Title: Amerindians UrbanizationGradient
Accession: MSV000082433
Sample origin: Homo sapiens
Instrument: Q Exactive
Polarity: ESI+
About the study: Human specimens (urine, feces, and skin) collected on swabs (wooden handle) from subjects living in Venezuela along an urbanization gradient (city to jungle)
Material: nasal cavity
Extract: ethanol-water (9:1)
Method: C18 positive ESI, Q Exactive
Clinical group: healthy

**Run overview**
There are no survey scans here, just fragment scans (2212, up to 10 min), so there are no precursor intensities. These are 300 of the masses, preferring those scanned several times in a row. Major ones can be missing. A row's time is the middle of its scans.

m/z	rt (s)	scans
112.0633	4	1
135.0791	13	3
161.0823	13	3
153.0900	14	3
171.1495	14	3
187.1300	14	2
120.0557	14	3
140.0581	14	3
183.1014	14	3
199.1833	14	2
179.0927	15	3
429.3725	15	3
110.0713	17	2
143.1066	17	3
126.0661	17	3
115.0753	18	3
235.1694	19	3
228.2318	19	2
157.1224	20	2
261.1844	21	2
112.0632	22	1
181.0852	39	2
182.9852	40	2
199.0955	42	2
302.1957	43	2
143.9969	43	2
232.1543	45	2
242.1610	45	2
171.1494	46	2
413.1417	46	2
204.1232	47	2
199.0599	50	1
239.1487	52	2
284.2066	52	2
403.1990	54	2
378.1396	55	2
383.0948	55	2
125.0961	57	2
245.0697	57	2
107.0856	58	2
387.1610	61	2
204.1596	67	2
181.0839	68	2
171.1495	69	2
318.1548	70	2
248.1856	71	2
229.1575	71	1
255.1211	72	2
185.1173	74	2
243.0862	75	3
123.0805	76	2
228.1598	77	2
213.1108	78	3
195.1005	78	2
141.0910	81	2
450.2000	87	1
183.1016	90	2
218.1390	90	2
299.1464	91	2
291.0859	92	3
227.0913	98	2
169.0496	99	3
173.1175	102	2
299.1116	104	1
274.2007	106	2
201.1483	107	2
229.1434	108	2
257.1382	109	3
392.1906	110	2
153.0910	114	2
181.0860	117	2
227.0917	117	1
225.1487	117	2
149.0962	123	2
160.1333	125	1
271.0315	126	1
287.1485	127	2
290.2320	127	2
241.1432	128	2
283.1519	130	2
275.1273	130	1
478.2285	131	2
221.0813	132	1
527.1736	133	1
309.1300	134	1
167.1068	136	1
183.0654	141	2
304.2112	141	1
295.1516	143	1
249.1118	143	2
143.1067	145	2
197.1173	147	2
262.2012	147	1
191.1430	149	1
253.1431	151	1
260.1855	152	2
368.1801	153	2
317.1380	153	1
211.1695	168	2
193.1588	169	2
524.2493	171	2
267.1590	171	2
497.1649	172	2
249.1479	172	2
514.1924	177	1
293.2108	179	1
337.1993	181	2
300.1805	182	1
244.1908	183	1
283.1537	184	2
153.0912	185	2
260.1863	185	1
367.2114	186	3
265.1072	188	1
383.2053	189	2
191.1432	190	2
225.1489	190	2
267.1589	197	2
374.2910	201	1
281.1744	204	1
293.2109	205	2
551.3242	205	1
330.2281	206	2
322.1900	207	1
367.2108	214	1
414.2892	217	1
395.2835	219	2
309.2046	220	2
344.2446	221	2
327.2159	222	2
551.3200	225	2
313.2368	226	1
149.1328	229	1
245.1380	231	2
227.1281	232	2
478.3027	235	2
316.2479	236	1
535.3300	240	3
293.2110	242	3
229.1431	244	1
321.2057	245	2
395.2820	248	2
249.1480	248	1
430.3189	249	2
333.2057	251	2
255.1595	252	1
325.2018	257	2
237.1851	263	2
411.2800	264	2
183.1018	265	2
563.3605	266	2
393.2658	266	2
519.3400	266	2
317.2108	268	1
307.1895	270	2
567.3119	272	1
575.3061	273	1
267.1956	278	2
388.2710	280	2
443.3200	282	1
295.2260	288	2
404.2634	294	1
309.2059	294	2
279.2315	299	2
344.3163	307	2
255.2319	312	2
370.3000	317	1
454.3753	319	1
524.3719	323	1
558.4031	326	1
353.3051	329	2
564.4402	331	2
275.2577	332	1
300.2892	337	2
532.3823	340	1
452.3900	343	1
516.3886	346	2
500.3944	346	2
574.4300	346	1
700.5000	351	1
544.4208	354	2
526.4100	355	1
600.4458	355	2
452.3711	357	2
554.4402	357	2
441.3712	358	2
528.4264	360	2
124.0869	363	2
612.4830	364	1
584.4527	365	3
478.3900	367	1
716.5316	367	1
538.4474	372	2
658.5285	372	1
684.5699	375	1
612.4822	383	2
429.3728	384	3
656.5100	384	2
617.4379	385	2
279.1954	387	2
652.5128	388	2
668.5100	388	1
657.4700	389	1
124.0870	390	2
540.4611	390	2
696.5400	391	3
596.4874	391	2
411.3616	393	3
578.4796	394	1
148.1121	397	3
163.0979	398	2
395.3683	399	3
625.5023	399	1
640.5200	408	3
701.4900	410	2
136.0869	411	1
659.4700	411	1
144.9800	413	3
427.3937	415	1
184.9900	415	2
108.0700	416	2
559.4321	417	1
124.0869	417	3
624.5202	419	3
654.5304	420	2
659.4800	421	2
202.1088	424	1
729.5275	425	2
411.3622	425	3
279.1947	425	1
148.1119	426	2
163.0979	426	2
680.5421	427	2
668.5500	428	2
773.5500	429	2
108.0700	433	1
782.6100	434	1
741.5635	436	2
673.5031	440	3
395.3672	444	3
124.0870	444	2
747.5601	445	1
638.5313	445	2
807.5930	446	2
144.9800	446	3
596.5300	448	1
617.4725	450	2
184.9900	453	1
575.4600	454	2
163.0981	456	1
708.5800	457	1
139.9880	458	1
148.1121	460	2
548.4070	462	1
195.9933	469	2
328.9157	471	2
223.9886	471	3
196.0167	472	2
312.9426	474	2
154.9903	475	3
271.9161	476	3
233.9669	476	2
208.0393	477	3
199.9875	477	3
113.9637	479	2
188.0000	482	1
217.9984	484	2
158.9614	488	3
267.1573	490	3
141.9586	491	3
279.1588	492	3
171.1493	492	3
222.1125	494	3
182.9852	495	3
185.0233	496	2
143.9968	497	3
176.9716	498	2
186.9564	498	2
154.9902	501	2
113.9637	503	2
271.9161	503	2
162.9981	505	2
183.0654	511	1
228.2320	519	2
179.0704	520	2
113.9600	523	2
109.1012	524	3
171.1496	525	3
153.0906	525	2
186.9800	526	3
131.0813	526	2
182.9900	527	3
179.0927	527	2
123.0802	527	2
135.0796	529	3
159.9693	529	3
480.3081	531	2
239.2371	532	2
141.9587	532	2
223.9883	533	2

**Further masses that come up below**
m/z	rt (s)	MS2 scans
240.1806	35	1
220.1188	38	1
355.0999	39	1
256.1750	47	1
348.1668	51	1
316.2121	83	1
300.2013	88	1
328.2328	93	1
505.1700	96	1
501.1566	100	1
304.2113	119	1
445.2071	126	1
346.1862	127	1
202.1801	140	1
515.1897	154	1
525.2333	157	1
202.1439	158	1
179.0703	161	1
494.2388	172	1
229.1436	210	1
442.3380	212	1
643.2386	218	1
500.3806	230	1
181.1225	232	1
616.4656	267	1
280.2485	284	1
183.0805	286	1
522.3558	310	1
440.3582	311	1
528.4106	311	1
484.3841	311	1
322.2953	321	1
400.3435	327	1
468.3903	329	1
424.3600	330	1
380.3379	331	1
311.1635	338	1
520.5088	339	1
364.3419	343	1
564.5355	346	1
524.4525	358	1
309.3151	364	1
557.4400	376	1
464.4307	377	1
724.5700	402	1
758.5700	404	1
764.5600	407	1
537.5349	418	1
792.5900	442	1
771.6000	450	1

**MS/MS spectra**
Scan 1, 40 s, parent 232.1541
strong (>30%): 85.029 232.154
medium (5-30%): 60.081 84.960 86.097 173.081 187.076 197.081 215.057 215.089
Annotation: [M+H]+ of CAR 4:0, C11H21NO4 (rule-based lipid annotation).
Peak assignments: 60.081: C3H10N+; 85.029: C4H5O2+; 86.097: C5H12N+; 173.081: C8H13O4+; 232.154: C11H22NO4+ (precursor)

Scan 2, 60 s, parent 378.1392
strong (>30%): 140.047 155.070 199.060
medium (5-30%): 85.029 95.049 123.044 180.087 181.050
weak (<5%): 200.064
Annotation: Glucosyringic acid, COc1cc(C(=O)O)cc(OC)c1OC1OC(CO)C(O)C(O)C1O or a close isomer (C15H20O10, [M+NH4]+). (p = 0.94). Likely class: Tannins.
Candidates for C15H20O10 [M+NH4]+, with the chance of each: Glucosyringic acid, COc1cc(C(=O)O)cc(OC)c1OC1OC(CO)C(O)C(O)C1O (0.40); Benzoic acid + 1O, 2MeO, O-Hex, COc1cc(C(=O)OC2OC(CO)C(O)C(O)C2O)cc(OC)c1O (0.12); none of these (0.48)
Peak assignments: 85.029: C4H5O2+; 95.049: C6H7O+; 123.044: C7H7O2+; 140.047: C7H8O3+•; 155.070: C8H11O3+; 180.087: C6H14NO5+; 181.050: C9H9O4+; 199.060: C9H11O5+

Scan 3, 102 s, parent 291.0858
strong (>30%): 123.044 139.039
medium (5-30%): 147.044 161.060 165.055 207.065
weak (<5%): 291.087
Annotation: C15H14O6, seen as [M+H]+. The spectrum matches epicatechin, c1cc(C2Oc3cc(O)cc(O)c3CC2O)cc(O)c1O (MSI level 2). The isomer 3`,4,4`,5,7-Pentahydroxyflavan (Oc1cc(O)c2c(c1)OC(c1ccc(O)c(O)c1)CC2O) fits about as well. (Flavonoids).
Peak assignments: 123.044: C7H7O2+; 139.039: C7H7O3+; 147.044: C9H7O2+; 161.060: C10H9O2+; 165.055: C9H9O3+; 207.065: C11H11O4+; 291.087: C15H15O6+ (precursor)

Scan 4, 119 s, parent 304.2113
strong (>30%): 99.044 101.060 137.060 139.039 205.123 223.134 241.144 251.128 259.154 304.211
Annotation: A weak lead: CAR 8:0;O, C15H29NO5, [M+H]+. A better scan would help confirm this. (p = 0.59).
Peak assignments: 99.044: C5H7O2+; 101.060: C5H9O2+; 137.060: C8H9O2+; 139.039: C7H7O3+; 205.123: C13H17O2+; 223.134: C13H19O3+; 241.144: C13H21O4+; 259.154: C13H23O5+; 304.211: C15H30NO5+ (precursor)

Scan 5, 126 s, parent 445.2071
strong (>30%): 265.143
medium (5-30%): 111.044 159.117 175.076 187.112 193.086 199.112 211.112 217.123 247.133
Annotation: C21H32O10, [M+H]+, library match (level 2). SMILES C12(C)CC(OC3OC(CO)C(O)C(O)C3O)CC(C)(CO1)C2(O)C=CC(C)=CC(=O)O Isomers are not excluded. Compound class: Lipids and lipid-like molecules / Prenol lipids.
Peak assignments: 111.044: C6H7O2+; 159.117: C12H15+; 175.076: C11H11O2+; 187.112: C13H15O+; 193.086: C11H13O3+; 199.112: C14H15O+; 211.112: C15H15O+; 217.123: C14H17O2+; 247.133: C15H19O3+; 265.143: C15H21O4+

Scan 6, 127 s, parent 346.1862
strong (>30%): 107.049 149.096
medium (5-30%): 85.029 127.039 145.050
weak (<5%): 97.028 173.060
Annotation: [M+NH4]+ of C16H24O7; probably Rhododendrin, CC(CCc1ccc(O)cc1)OC1OC(CO)C(O)C(O)C1O or a near isomer. (p = 0.70). Likely class: Fatty Acyls.
Peak assignments: 85.029: C4H5O2+; 97.028: C5H5O2+; 107.049: C7H7O+; 127.039: C6H7O3+; 145.050: C6H9O4+; 149.096: C10H13O+; 173.060: C11H9O2+

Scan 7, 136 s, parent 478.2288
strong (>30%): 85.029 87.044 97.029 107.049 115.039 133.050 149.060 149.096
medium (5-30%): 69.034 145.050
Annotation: C21H32O11, [M+NH4]+, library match (level 2). SMILES O1CC(O)(CO)C(O)C1OCC1OC(OC(C)CCc2ccc(O)cc2)C(O)C(O)C1O A positional isomer or stereoisomer could give the same spectrum. Belongs to Lipids and lipid-like molecules > Fatty Acyls.
Peak assignments: 69.034: C4H5O+; 85.029: C4H5O2+; 87.044: C4H7O2+; 97.029: C5H5O2+; 107.049: C7H7O+; 115.039: C5H7O3+; 133.050: C5H9O4+; 145.050: C6H9O4+; 149.060: C9H9O2+; 149.096: C10H13O+

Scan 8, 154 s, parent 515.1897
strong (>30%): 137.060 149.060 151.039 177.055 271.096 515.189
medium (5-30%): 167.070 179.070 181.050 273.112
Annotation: [M+Na]+ of C25H32O10; probably Massonianoside B, COc1cc(C2Oc3c(O)cc(CCCO)cc3C2CO)ccc1OC1OC(C)C(O)C(O)C1O or a near isomer. Another ion of the same compound would help confirm this. (p = 0.78).
Peak assignments: 137.060: C8H9O2+; 149.060: C9H9O2+; 151.039: C8H7O3+; 167.070: C9H11O3+; 177.055: C10H9O3+; 179.070: C10H11O3+; 181.050: C9H9O4+; 271.096: C16H15O4+; 273.112: C16H17O4+; 515.189: C25H32NaO10+ (precursor)

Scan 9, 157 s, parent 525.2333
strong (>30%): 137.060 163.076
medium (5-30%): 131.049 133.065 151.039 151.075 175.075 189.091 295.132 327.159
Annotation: Tentatively Secoisolariciresinol monoglucoside, COc1cc(CC(CO)C(COC2OC(CO)C(O)C(O)C2O)Cc2ccc(O)c(OC)c2)ccc1O or a related isomer (C26H36O11, [M+H]+). (p = 0.51). Likely class: Lignan glycosides.
Candidates for C26H36O11 [M+H]+, with the chance of each: Secoisolariciresinol monoglucoside, COc1cc(CC(CO)C(COC2OC(CO)C(O)C(O)C2O)Cc2ccc(O)c(OC)c2)ccc1O (0.27); none of these (0.73)
Peak assignments: 131.049: C9H7O+; 133.065: C9H9O+; 137.060: C8H9O2+; 151.039: C8H7O3+; 151.075: C9H11O2+; 163.076: C10H11O2+; 175.075: C11H11O2+; 189.091: C12H13O2+; 327.159: C20H23O4+

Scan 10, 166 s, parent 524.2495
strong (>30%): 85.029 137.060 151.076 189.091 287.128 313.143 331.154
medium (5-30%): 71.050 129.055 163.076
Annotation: [M+NH4]+ of C26H34O10. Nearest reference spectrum Icariside E4, COc1cc(C2Oc3c(OC)cc(CCCO)cc3C2CO)ccc1OC1OC(C)C(O)C(O)C1O; the fit is partial, so an isomer is as likely. Compound class: 2-arylbenzofuran flavonoids.
Peak assignments: 71.050: C4H7O+; 85.029: C4H5O2+; 129.055: C6H9O3+; 137.060: C8H9O2+; 151.076: C9H11O2+; 163.076: C10H11O2+; 189.091: C12H13O2+; 287.128: C17H19O4+; 313.143: C19H21O4+; 331.154: C19H23O5+

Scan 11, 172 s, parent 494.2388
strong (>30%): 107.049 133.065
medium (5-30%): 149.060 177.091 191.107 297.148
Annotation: [M+NH4]+ of 1,7-bis(4-hydroxyphenyl)-5-[(2R,3R,4S,5S,6R)-3,4,5-trihydroxy-6-(hydroxymethyl)oxan-2-yl]oxyheptan-3-one (C25H32O9); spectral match. O=C(CCc1ccc(O)cc1)CC(CCc1ccc(O)cc1)OC1OC(CO)C(O)C(O)C1O Stereochemistry is not determined. Compound class: Phenylpropanoids and polyketides / Diarylheptanoids.
Peak assignments: 107.049: C7H7O+; 133.065: C9H9O+; 149.060: C9H9O2+; 177.091: C11H13O2+; 191.107: C12H15O2+; 297.148: C19H21O3+

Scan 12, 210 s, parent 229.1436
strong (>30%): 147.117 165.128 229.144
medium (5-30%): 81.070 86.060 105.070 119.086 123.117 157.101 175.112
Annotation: Likely the lipid FA 12:2;O2 (C12H20O4, [M+H]+). (p = 0.75).
Peak assignments: 81.070: C6H9+; 105.070: C8H9+; 119.086: C9H11+; 123.117: C9H15+; 147.117: C11H15+; 157.101: C12H13+; 165.128: C11H17O+; 175.112: C12H15O+; 229.144: C12H21O4+ (precursor)

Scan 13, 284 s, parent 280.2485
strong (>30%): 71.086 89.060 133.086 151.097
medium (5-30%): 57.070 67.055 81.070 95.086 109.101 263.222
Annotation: [M+NH4]+ of C14H30O4; best candidate, uncertain: 2-[2-(2-octoxyethoxy)ethoxy]ethanol, CCCCCCCCOCCOCCOCCO. (p = 0.58). Likely class: Organooxygen compounds.
Candidates for C14H30O4 [M+NH4]+, with the chance of each: 2-[2-(2-octoxyethoxy)ethoxy]ethanol, CCCCCCCCOCCOCCOCCO (0.58); 2-[2-[2-(2-ethylhexoxy)ethoxy]ethoxy]ethanol, CCCCC(CC)COCCOCCOCCO (0.04); none of these (0.38)
Peak assignments: 57.070: C4H9+; 67.055: C5H7+; 71.086: C5H11+; 81.070: C6H9+; 95.086: C7H11+; 109.101: C8H13+; 151.097: C6H15O4+; 263.222: C14H31O4+

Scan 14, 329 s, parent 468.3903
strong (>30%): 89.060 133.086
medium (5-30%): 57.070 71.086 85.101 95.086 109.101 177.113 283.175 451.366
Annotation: Tentatively Hexaethylene glycol monododecyl ether, CCCCCCCCCCCCOCCOCCOCCOCCOCCOCCO or a related isomer (C24H50O7, [M+NH4]+). (p = 0.55). Likely class: Organooxygen compounds.
Peak assignments: 57.070: C4H9+; 71.086: C5H11+; 85.101: C6H13+; 95.086: C7H11+; 109.101: C8H13+; 283.175: C12H27O7+; 451.366: C24H51O7+

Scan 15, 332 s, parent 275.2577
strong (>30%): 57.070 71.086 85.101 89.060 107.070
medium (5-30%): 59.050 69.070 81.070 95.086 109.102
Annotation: [M+H]+ of C16H34O3; probably 2-(2-dodecoxyethoxy)ethanol, CCCCCCCCCCCCOCCOCCO or a near isomer. (p = 0.75). Likely class: Organooxygen compounds.
Peak assignments: 57.070: C4H9+; 59.050: C3H7O+; 69.070: C5H9+; 71.086: C5H11+; 81.070: C6H9+; 85.101: C6H13+; 95.086: C7H11+; 107.070: C4H11O3+; 109.102: C8H13+

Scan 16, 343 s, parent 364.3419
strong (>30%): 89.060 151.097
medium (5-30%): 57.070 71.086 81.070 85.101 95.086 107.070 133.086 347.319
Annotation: Tentatively 2-[2-(2-tetradecoxyethoxy)ethoxy]ethanol, CCCCCCCCCCCCCCOCCOCCOCCO or a related isomer (C20H42O4, [M+NH4]+). (p = 0.63).
Peak assignments: 57.070: C4H9+; 71.086: C5H11+; 81.070: C6H9+; 85.101: C6H13+; 95.086: C7H11+; 107.070: C4H11O3+; 151.097: C6H15O4+

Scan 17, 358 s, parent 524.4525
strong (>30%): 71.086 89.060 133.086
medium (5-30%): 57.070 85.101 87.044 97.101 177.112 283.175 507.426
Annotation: Tentatively CCCCCCCCCCCCCCCCOCCOCCOCCOCCOCCOCCO or a related isomer (C28H58O7, [M+NH4]+). (p = 0.64). Likely class: Organooxygen compounds.
Peak assignments: 57.070: C4H9+; 71.086: C5H11+; 85.101: C6H13+; 87.044: C4H7O2+; 97.101: C7H13+; 283.175: C12H27O7+; 507.426: C28H59O7+

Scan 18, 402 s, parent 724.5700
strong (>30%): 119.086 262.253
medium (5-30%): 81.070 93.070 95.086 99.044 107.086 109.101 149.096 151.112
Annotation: A weak lead: HexCer 36:3;O2, C42H77NO8, [M+H]+. (p = 0.59).
Peak assignments: 81.070: C6H9+; 93.070: C7H9+; 95.086: C7H11+; 99.044: C5H7O2+; 107.086: C8H11+; 109.101: C8H13+; 119.086: C9H11+; 149.096: C10H13O+; 151.112: C10H15O+; 262.253: C18H32N+

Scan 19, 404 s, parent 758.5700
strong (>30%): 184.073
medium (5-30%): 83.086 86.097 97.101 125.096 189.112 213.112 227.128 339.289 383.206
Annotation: Lipid: PC 34:2 (C42H80NO8P, [M+H]+).
Peak assignments: 83.086: C6H11+; 86.097: C5H12N+; 97.101: C7H13+; 184.073: C5H15NO4P+; 189.112: C9H17O4+; 213.112: C11H17O4+; 227.128: C12H19O4+; 339.289: C21H39O3+

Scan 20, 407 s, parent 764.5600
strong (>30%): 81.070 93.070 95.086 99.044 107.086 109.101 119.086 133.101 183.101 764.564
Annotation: ether phosphatidylcholine; PC O-36:6; C44H78NO7P; [M+H]+.
Peak assignments: 81.070: C6H9+; 93.070: C7H9+; 95.086: C7H11+; 99.044: C5H7O2+; 107.086: C8H11+; 109.101: C8H13+; 119.086: C9H11+; 183.101: C10H15O3+; 764.564: C44H79NO7P+ (precursor)

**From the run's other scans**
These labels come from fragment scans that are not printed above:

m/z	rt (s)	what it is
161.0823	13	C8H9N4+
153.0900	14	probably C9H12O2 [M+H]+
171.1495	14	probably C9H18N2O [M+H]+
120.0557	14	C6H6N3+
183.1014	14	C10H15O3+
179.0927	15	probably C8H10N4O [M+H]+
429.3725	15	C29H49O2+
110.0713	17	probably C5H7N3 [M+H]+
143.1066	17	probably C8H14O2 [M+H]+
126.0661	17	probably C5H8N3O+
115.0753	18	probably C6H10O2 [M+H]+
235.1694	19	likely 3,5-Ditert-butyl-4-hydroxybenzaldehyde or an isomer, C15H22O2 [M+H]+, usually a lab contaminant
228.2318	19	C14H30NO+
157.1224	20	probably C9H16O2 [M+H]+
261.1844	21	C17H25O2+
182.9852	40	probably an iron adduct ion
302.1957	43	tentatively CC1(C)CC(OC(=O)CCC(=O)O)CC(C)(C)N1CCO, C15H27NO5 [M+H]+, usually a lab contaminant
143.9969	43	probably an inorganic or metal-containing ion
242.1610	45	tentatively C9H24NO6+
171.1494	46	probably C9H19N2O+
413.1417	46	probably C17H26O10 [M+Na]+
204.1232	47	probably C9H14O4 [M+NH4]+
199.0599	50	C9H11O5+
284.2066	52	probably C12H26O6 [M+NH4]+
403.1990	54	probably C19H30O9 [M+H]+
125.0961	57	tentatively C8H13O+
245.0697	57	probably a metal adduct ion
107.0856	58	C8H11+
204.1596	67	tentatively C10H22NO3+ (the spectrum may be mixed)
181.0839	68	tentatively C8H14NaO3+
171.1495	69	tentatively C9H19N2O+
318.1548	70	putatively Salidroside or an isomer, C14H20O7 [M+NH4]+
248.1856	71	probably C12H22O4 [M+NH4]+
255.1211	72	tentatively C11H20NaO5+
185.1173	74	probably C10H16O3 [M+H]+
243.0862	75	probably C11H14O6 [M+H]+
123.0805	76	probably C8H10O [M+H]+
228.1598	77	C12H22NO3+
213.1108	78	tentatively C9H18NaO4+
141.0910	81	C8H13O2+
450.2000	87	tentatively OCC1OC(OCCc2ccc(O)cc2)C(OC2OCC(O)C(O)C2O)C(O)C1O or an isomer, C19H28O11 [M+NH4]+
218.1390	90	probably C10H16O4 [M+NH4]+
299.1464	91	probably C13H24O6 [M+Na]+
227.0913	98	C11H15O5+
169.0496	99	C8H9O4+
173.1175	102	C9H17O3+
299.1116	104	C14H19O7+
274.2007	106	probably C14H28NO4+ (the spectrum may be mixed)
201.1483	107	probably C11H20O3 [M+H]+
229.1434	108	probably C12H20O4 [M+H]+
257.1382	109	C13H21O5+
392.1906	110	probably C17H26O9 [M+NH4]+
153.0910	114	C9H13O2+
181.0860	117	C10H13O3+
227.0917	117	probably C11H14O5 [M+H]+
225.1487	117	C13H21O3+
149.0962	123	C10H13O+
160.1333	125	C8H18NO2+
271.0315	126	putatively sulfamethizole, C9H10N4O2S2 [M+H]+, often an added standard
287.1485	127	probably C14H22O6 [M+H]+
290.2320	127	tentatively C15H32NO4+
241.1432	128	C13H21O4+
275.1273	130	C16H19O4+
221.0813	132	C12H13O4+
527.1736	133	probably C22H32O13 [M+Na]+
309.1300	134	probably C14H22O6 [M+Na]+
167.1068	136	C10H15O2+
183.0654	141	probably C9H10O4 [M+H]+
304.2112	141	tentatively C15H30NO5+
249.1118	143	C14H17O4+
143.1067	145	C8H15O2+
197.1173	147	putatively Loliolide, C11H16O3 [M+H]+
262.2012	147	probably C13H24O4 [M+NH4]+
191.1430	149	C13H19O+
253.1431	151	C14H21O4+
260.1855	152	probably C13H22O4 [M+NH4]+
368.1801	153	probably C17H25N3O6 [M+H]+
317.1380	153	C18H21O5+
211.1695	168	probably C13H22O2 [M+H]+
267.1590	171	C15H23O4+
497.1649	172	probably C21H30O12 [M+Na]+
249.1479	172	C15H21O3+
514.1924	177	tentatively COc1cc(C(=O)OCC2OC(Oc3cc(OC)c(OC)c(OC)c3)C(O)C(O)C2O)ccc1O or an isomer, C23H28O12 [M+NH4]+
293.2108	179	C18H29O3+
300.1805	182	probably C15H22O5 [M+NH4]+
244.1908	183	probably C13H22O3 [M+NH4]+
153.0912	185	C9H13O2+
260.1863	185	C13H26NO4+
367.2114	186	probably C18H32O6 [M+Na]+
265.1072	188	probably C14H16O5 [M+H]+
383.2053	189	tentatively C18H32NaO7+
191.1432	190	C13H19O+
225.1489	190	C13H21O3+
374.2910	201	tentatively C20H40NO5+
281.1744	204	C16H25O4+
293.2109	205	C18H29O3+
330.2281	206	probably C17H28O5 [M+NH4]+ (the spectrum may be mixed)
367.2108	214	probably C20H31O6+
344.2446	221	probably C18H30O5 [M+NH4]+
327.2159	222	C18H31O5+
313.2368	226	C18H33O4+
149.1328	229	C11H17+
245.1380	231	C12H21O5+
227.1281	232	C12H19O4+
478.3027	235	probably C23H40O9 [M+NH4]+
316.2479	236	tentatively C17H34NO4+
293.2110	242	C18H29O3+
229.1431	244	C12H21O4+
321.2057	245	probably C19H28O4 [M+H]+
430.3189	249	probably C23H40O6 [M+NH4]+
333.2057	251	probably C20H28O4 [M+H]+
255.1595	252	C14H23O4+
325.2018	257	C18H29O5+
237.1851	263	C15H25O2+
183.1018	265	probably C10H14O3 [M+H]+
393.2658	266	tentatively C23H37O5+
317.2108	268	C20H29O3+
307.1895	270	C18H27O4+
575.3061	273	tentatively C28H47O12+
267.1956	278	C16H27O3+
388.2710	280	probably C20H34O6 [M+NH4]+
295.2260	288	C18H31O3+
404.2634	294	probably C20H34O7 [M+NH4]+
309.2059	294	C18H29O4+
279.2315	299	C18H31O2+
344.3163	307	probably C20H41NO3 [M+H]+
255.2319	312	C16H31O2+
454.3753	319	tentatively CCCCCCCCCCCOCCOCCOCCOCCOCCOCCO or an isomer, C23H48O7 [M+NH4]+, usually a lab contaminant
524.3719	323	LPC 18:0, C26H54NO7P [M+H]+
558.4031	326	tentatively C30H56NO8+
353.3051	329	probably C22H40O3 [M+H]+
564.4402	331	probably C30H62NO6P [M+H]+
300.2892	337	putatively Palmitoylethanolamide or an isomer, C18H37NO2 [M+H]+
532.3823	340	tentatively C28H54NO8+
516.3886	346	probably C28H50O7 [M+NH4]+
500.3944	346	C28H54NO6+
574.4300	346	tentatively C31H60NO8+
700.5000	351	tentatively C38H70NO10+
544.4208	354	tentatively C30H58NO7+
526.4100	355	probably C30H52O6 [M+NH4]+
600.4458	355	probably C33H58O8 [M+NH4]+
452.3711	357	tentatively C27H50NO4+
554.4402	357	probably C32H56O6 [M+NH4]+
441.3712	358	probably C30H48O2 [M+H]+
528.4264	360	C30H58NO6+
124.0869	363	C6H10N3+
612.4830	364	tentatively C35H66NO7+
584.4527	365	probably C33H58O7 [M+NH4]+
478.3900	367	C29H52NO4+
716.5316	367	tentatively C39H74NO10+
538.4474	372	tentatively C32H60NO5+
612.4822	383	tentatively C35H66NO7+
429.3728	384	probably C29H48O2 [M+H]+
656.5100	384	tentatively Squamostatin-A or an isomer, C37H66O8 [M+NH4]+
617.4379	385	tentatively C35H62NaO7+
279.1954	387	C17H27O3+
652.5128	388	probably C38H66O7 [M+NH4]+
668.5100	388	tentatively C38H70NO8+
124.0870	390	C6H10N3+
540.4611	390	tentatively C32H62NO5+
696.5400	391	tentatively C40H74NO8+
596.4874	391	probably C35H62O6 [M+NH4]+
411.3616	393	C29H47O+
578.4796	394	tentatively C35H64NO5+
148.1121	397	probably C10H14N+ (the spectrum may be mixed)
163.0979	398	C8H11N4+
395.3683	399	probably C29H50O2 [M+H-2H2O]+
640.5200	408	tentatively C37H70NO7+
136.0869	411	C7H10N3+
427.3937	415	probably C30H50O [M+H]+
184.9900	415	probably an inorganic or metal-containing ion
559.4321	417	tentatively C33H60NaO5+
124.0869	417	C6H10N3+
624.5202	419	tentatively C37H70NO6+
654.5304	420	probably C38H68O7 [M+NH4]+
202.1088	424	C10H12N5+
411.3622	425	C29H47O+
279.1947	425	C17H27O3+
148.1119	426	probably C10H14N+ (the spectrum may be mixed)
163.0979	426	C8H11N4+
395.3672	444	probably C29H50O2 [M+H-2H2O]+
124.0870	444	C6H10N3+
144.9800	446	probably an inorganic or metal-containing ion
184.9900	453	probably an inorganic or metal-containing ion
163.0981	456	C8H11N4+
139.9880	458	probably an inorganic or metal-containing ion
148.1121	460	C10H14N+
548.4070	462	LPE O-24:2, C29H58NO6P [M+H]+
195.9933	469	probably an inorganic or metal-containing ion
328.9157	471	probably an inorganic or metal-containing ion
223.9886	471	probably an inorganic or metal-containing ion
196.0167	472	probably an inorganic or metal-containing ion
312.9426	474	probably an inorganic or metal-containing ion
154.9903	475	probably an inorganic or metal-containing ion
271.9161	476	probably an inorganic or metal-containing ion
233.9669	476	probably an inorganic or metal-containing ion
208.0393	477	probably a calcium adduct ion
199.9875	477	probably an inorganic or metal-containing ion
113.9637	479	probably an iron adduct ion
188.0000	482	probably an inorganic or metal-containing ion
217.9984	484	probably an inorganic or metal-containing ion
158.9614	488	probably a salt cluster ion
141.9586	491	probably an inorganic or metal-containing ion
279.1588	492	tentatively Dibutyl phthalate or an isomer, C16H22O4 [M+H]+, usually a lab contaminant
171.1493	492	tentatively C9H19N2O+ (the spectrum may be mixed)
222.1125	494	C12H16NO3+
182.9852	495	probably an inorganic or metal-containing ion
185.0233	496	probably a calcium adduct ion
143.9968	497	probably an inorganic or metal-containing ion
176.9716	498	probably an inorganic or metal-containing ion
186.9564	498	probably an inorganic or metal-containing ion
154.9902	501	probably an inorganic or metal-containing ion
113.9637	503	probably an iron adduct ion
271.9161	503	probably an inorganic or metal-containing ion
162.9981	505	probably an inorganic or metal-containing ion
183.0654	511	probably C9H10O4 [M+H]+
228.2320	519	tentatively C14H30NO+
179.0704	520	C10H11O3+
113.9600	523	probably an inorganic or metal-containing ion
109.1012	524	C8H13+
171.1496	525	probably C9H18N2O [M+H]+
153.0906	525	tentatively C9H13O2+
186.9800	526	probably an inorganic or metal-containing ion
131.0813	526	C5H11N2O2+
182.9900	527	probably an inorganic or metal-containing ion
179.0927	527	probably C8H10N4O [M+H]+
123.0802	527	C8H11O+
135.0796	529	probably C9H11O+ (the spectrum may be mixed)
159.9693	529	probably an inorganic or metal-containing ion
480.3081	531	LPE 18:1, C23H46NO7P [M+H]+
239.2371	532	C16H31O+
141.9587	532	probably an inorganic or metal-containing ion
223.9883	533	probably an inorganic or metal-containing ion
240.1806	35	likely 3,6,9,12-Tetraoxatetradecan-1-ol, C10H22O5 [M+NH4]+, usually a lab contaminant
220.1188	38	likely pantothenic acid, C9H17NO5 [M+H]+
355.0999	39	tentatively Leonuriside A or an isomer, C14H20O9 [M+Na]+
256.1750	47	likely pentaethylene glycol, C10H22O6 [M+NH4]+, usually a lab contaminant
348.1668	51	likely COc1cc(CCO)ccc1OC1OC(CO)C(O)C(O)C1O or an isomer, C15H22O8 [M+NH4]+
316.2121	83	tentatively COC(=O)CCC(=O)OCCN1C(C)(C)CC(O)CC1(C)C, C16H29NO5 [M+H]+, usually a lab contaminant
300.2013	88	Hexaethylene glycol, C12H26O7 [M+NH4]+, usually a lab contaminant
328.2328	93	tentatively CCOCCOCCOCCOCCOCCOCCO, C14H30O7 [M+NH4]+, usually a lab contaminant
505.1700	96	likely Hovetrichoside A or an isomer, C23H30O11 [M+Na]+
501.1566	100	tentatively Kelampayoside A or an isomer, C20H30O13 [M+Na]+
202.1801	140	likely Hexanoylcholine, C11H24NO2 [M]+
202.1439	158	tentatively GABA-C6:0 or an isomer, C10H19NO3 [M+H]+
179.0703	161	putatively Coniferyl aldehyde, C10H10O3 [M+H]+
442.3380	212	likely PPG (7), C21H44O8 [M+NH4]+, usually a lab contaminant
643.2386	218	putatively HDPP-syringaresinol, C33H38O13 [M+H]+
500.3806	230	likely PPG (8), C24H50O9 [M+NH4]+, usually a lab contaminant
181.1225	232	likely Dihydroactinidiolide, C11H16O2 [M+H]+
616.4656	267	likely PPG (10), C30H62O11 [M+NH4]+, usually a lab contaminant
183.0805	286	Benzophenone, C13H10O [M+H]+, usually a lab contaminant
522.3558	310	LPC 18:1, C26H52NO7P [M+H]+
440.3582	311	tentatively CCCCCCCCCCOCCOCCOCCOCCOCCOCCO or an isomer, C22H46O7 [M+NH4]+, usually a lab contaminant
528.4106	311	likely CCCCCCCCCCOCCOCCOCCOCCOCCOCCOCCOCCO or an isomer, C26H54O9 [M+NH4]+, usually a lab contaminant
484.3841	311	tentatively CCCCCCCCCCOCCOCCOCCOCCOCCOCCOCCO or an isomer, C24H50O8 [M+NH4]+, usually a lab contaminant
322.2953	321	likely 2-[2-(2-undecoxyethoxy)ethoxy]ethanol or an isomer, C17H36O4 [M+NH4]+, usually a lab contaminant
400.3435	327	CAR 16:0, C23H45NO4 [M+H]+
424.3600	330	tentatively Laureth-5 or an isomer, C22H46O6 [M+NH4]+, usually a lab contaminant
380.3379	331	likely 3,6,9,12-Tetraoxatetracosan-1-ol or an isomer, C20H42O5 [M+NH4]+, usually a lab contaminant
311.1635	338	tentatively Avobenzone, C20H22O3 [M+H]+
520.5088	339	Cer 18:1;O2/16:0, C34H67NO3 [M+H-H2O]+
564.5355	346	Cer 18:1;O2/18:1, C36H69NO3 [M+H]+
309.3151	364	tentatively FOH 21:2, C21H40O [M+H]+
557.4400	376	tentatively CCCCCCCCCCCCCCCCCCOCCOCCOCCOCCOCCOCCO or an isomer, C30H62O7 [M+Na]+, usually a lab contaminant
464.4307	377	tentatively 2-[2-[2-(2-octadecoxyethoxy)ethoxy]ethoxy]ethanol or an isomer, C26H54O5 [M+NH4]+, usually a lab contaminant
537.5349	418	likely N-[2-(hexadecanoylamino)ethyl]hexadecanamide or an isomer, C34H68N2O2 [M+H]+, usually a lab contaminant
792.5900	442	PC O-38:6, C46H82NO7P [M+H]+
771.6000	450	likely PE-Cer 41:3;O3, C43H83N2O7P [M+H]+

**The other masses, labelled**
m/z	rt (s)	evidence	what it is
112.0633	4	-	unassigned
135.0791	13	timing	probably [M+H-H2O]+ of the molecule that gives 153.0900 (C9H12O2)
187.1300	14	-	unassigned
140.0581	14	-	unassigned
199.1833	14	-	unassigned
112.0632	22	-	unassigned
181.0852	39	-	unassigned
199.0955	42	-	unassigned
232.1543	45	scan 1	CAR 4:0, C11H21NO4 [M+H]+
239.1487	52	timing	probably [M+H]+ of the molecule that gives 256.1750 (likely pentaethylene glycol), usually a lab contaminant
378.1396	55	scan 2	Glucosyringic acid or an isomer, C15H20O10 [M+NH4]+
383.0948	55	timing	probably [M+Na]+ of the molecule that gives 378.1396 (Glucosyringic acid or an isomer)
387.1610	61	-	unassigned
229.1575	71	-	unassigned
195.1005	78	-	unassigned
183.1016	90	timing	probably [M+H-H2O]+ of the molecule that gives 218.1390 (C10H16O4)
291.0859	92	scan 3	putatively epicatechin or an isomer, C15H14O6 [M+H]+
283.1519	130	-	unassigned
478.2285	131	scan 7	putatively CC(CCc1ccc(O)cc1)OC1OC(COC2OCC(O)(CO)C2O)C(O)C(O)C1O or an isomer, C21H32O11 [M+NH4]+
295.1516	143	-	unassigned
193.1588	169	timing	probably [M+H-H2O]+ of the molecule that gives 211.1695 (C13H22O2)
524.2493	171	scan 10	tentatively Icariside E4 or an isomer, C26H34O10 [M+NH4]+
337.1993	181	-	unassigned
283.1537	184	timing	probably [M+H]+ of the molecule that gives 300.1805 (C15H22O5)
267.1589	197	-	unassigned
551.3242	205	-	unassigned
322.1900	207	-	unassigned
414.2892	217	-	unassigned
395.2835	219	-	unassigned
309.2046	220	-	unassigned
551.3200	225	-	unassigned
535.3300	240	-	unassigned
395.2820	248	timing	probably [M+H-H2O]+ of the molecule that gives 430.3189 (C23H40O6)
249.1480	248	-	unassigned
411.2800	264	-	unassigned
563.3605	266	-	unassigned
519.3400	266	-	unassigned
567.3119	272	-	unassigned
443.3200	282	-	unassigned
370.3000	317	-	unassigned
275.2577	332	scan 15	likely 2-(2-dodecoxyethoxy)ethanol or an isomer, C16H34O3 [M+H]+, usually a lab contaminant
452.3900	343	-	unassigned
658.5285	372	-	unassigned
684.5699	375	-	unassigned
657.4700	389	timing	probably [M+Na]+ of the molecule that gives 652.5128 (C38H66O7)
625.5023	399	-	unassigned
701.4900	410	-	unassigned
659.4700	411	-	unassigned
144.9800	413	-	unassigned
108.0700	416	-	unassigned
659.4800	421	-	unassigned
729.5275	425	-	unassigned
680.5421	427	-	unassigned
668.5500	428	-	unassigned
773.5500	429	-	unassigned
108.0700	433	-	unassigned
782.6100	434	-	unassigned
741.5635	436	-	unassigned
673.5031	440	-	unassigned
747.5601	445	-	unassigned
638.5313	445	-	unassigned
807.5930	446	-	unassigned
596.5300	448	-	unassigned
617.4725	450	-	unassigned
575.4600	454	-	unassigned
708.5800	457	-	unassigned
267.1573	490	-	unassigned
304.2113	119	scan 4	tentatively CAR 8:0;O, C15H29NO5 [M+H]+
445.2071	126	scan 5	putatively CC(C=CC1(O)C2(C)COC1(C)CC(OC1OC(CO)C(O)C(O)C1O)C2)=CC(=O)O or an isomer, C21H32O10 [M+H]+
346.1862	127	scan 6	likely Rhododendrin or an isomer, C16H24O7 [M+NH4]+
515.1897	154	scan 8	likely Massonianoside B or an isomer, C25H32O10 [M+Na]+
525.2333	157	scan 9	tentatively Secoisolariciresinol monoglucoside or an isomer, C26H36O11 [M+H]+
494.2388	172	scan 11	putatively 1,7-bis(4-hydroxyphenyl)-5-[(2R,3R,4S,5S,6R)-3,4,5-trihydroxy-6-(hydroxymethyl)oxan-2-yl]oxyheptan-3-one or an isomer, C25H32O9 [M+NH4]+
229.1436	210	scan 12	likely FA 12:2;O2, C12H20O4 [M+H]+
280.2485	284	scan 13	tentatively 2-[2-(2-octoxyethoxy)ethoxy]ethanol, C14H30O4 [M+NH4]+, usually a lab contaminant
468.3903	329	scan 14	tentatively Hexaethylene glycol monododecyl ether or an isomer, C24H50O7 [M+NH4]+, usually a lab contaminant
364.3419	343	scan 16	tentatively 2-[2-(2-tetradecoxyethoxy)ethoxy]ethanol or an isomer, C20H42O4 [M+NH4]+, usually a lab contaminant
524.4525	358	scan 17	tentatively CCCCCCCCCCCCCCCCOCCOCCOCCOCCOCCOCCO or an isomer, C28H58O7 [M+NH4]+, usually a lab contaminant
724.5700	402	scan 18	tentatively HexCer 36:3;O2, C42H77NO8 [M+H]+
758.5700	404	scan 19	PC 34:2, C42H80NO8P [M+H]+
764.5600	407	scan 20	PC O-36:6, C44H78NO7P [M+H]+

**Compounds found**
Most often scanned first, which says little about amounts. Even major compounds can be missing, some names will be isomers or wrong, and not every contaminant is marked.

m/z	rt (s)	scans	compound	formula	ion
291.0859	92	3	putatively epicatechin or an isomer	C15H14O6	[M+H]+
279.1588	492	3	tentatively Dibutyl phthalate or an isomer, usually a lab contaminant	C16H22O4	[M+H]+
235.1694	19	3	likely 3,5-Ditert-butyl-4-hydroxybenzaldehyde or an isomer, usually a lab contaminant	C15H22O2	[M+H]+
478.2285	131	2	putatively CC(CCc1ccc(O)cc1)OC1OC(COC2OCC(O)(CO)C2O)C(O)C(O)C1O or an isomer	C21H32O11	[M+NH4]+
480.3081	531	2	LPE 18:1	C23H46NO7P	[M+H]+
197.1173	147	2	putatively Loliolide	C11H16O3	[M+H]+
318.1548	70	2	putatively Salidroside or an isomer	C14H20O7	[M+NH4]+
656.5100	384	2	tentatively Squamostatin-A or an isomer	C37H66O8	[M+NH4]+
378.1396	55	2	Glucosyringic acid or an isomer	C15H20O10	[M+NH4]+
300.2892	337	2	putatively Palmitoylethanolamide or an isomer	C18H37NO2	[M+H]+
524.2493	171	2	tentatively Icariside E4 or an isomer	C26H34O10	[M+NH4]+
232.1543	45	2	CAR 4:0	C11H21NO4	[M+H]+
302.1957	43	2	tentatively CC1(C)CC(OC(=O)CCC(=O)O)CC(C)(C)N1CCO, usually a lab contaminant	C15H27NO5	[M+H]+
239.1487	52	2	likely pentaethylene glycol, usually a lab contaminant	C10H22O6	probably [M+H]+
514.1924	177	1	tentatively COc1cc(C(=O)OCC2OC(Oc3cc(OC)c(OC)c(OC)c3)C(O)C(O)C2O)ccc1O or an isomer	C23H28O12	[M+NH4]+
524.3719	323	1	LPC 18:0	C26H54NO7P	[M+H]+
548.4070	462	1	LPE O-24:2	C29H58NO6P	[M+H]+
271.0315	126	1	putatively sulfamethizole, often an added standard	C9H10N4O2S2	[M+H]+
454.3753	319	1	tentatively CCCCCCCCCCCOCCOCCOCCOCCOCCOCCO or an isomer, usually a lab contaminant	C23H48O7	[M+NH4]+
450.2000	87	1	tentatively OCC1OC(OCCc2ccc(O)cc2)C(OC2OCC(O)C(O)C2O)C(O)C1O or an isomer	C19H28O11	[M+NH4]+
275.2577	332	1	likely 2-(2-dodecoxyethoxy)ethanol or an isomer, usually a lab contaminant	C16H34O3	[M+H]+
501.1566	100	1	tentatively Kelampayoside A or an isomer	C20H30O13	[M+Na]+
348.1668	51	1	likely COc1cc(CCO)ccc1OC1OC(CO)C(O)C(O)C1O or an isomer	C15H22O8	[M+NH4]+
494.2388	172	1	putatively 1,7-bis(4-hydroxyphenyl)-5-[(2R,3R,4S,5S,6R)-3,4,5-trihydroxy-6-(hydroxymethyl)oxan-2-yl]oxyheptan-3-one or an isomer	C25H32O9	[M+NH4]+
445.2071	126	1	putatively CC(C=CC1(O)C2(C)COC1(C)CC(OC1OC(CO)C(O)C(O)C1O)C2)=CC(=O)O or an isomer	C21H32O10	[M+H]+
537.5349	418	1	likely N-[2-(hexadecanoylamino)ethyl]hexadecanamide or an isomer, usually a lab contaminant	C34H68N2O2	[M+H]+
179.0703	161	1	putatively Coniferyl aldehyde	C10H10O3	[M+H]+
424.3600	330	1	tentatively Laureth-5 or an isomer, usually a lab contaminant	C22H46O6	[M+NH4]+
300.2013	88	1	Hexaethylene glycol, usually a lab contaminant	C12H26O7	[M+NH4]+
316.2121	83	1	tentatively COC(=O)CCC(=O)OCCN1C(C)(C)CC(O)CC1(C)C, usually a lab contaminant	C16H29NO5	[M+H]+
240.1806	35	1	likely 3,6,9,12-Tetraoxatetradecan-1-ol, usually a lab contaminant	C10H22O5	[M+NH4]+
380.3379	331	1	likely 3,6,9,12-Tetraoxatetracosan-1-ol or an isomer, usually a lab contaminant	C20H42O5	[M+NH4]+
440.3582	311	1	tentatively CCCCCCCCCCOCCOCCOCCOCCOCCOCCO or an isomer, usually a lab contaminant	C22H46O7	[M+NH4]+
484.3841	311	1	tentatively CCCCCCCCCCOCCOCCOCCOCCOCCOCCOCCO or an isomer, usually a lab contaminant	C24H50O8	[M+NH4]+
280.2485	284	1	tentatively 2-[2-(2-octoxyethoxy)ethoxy]ethanol, usually a lab contaminant	C14H30O4	[M+NH4]+
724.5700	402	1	tentatively HexCer 36:3;O2	C42H77NO8	[M+H]+
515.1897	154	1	likely Massonianoside B or an isomer	C25H32O10	[M+Na]+
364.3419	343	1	tentatively 2-[2-(2-tetradecoxyethoxy)ethoxy]ethanol or an isomer, usually a lab contaminant	C20H42O4	[M+NH4]+
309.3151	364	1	tentatively FOH 21:2	C21H40O	[M+H]+
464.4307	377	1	tentatively 2-[2-[2-(2-octadecoxyethoxy)ethoxy]ethoxy]ethanol or an isomer, usually a lab contaminant	C26H54O5	[M+NH4]+
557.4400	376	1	tentatively CCCCCCCCCCCCCCCCCCOCCOCCOCCOCCOCCOCCO or an isomer, usually a lab contaminant	C30H62O7	[M+Na]+
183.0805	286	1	Benzophenone, usually a lab contaminant	C13H10O	[M+H]+
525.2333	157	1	tentatively Secoisolariciresinol monoglucoside or an isomer	C26H36O11	[M+H]+
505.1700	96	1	likely Hovetrichoside A or an isomer	C23H30O11	[M+Na]+
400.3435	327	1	CAR 16:0	C23H45NO4	[M+H]+
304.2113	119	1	tentatively CAR 8:0;O	C15H29NO5	[M+H]+
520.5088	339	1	Cer 18:1;O2/16:0	C34H67NO3	[M+H-H2O]+
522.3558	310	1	LPC 18:1	C26H52NO7P	[M+H]+
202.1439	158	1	tentatively GABA-C6:0 or an isomer	C10H19NO3	[M+H]+
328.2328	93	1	tentatively CCOCCOCCOCCOCCOCCOCCO, usually a lab contaminant	C14H30O7	[M+NH4]+
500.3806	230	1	likely PPG (8), usually a lab contaminant	C24H50O9	[M+NH4]+
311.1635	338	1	tentatively Avobenzone	C20H22O3	[M+H]+
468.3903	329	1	tentatively Hexaethylene glycol monododecyl ether or an isomer, usually a lab contaminant	C24H50O7	[M+NH4]+
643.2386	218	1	putatively HDPP-syringaresinol	C33H38O13	[M+H]+
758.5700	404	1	PC 34:2	C42H80NO8P	[M+H]+
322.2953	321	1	likely 2-[2-(2-undecoxyethoxy)ethoxy]ethanol or an isomer, usually a lab contaminant	C17H36O4	[M+NH4]+
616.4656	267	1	likely PPG (10), usually a lab contaminant	C30H62O11	[M+NH4]+
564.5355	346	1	Cer 18:1;O2/18:1	C36H69NO3	[M+H]+
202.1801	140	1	likely Hexanoylcholine	C11H24NO2	[M]+
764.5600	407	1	PC O-36:6	C44H78NO7P	[M+H]+
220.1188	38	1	likely pantothenic acid	C9H17NO5	[M+H]+
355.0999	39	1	tentatively Leonuriside A or an isomer	C14H20O9	[M+Na]+
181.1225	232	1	likely Dihydroactinidiolide	C11H16O2	[M+H]+
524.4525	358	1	tentatively CCCCCCCCCCCCCCCCOCCOCCOCCOCCOCCOCCO or an isomer, usually a lab contaminant	C28H58O7	[M+NH4]+
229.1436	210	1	likely FA 12:2;O2	C12H20O4	[M+H]+
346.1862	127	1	likely Rhododendrin or an isomer	C16H24O7	[M+NH4]+
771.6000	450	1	likely PE-Cer 41:3;O3	C43H83N2O7P	[M+H]+
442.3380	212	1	likely PPG (7), usually a lab contaminant	C21H44O8	[M+NH4]+
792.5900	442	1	PC O-38:6	C46H82NO7P	[M+H]+
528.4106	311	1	likely CCCCCCCCCCOCCOCCOCCOCCOCCOCCOCCOCCO or an isomer, usually a lab contaminant	C26H54O9	[M+NH4]+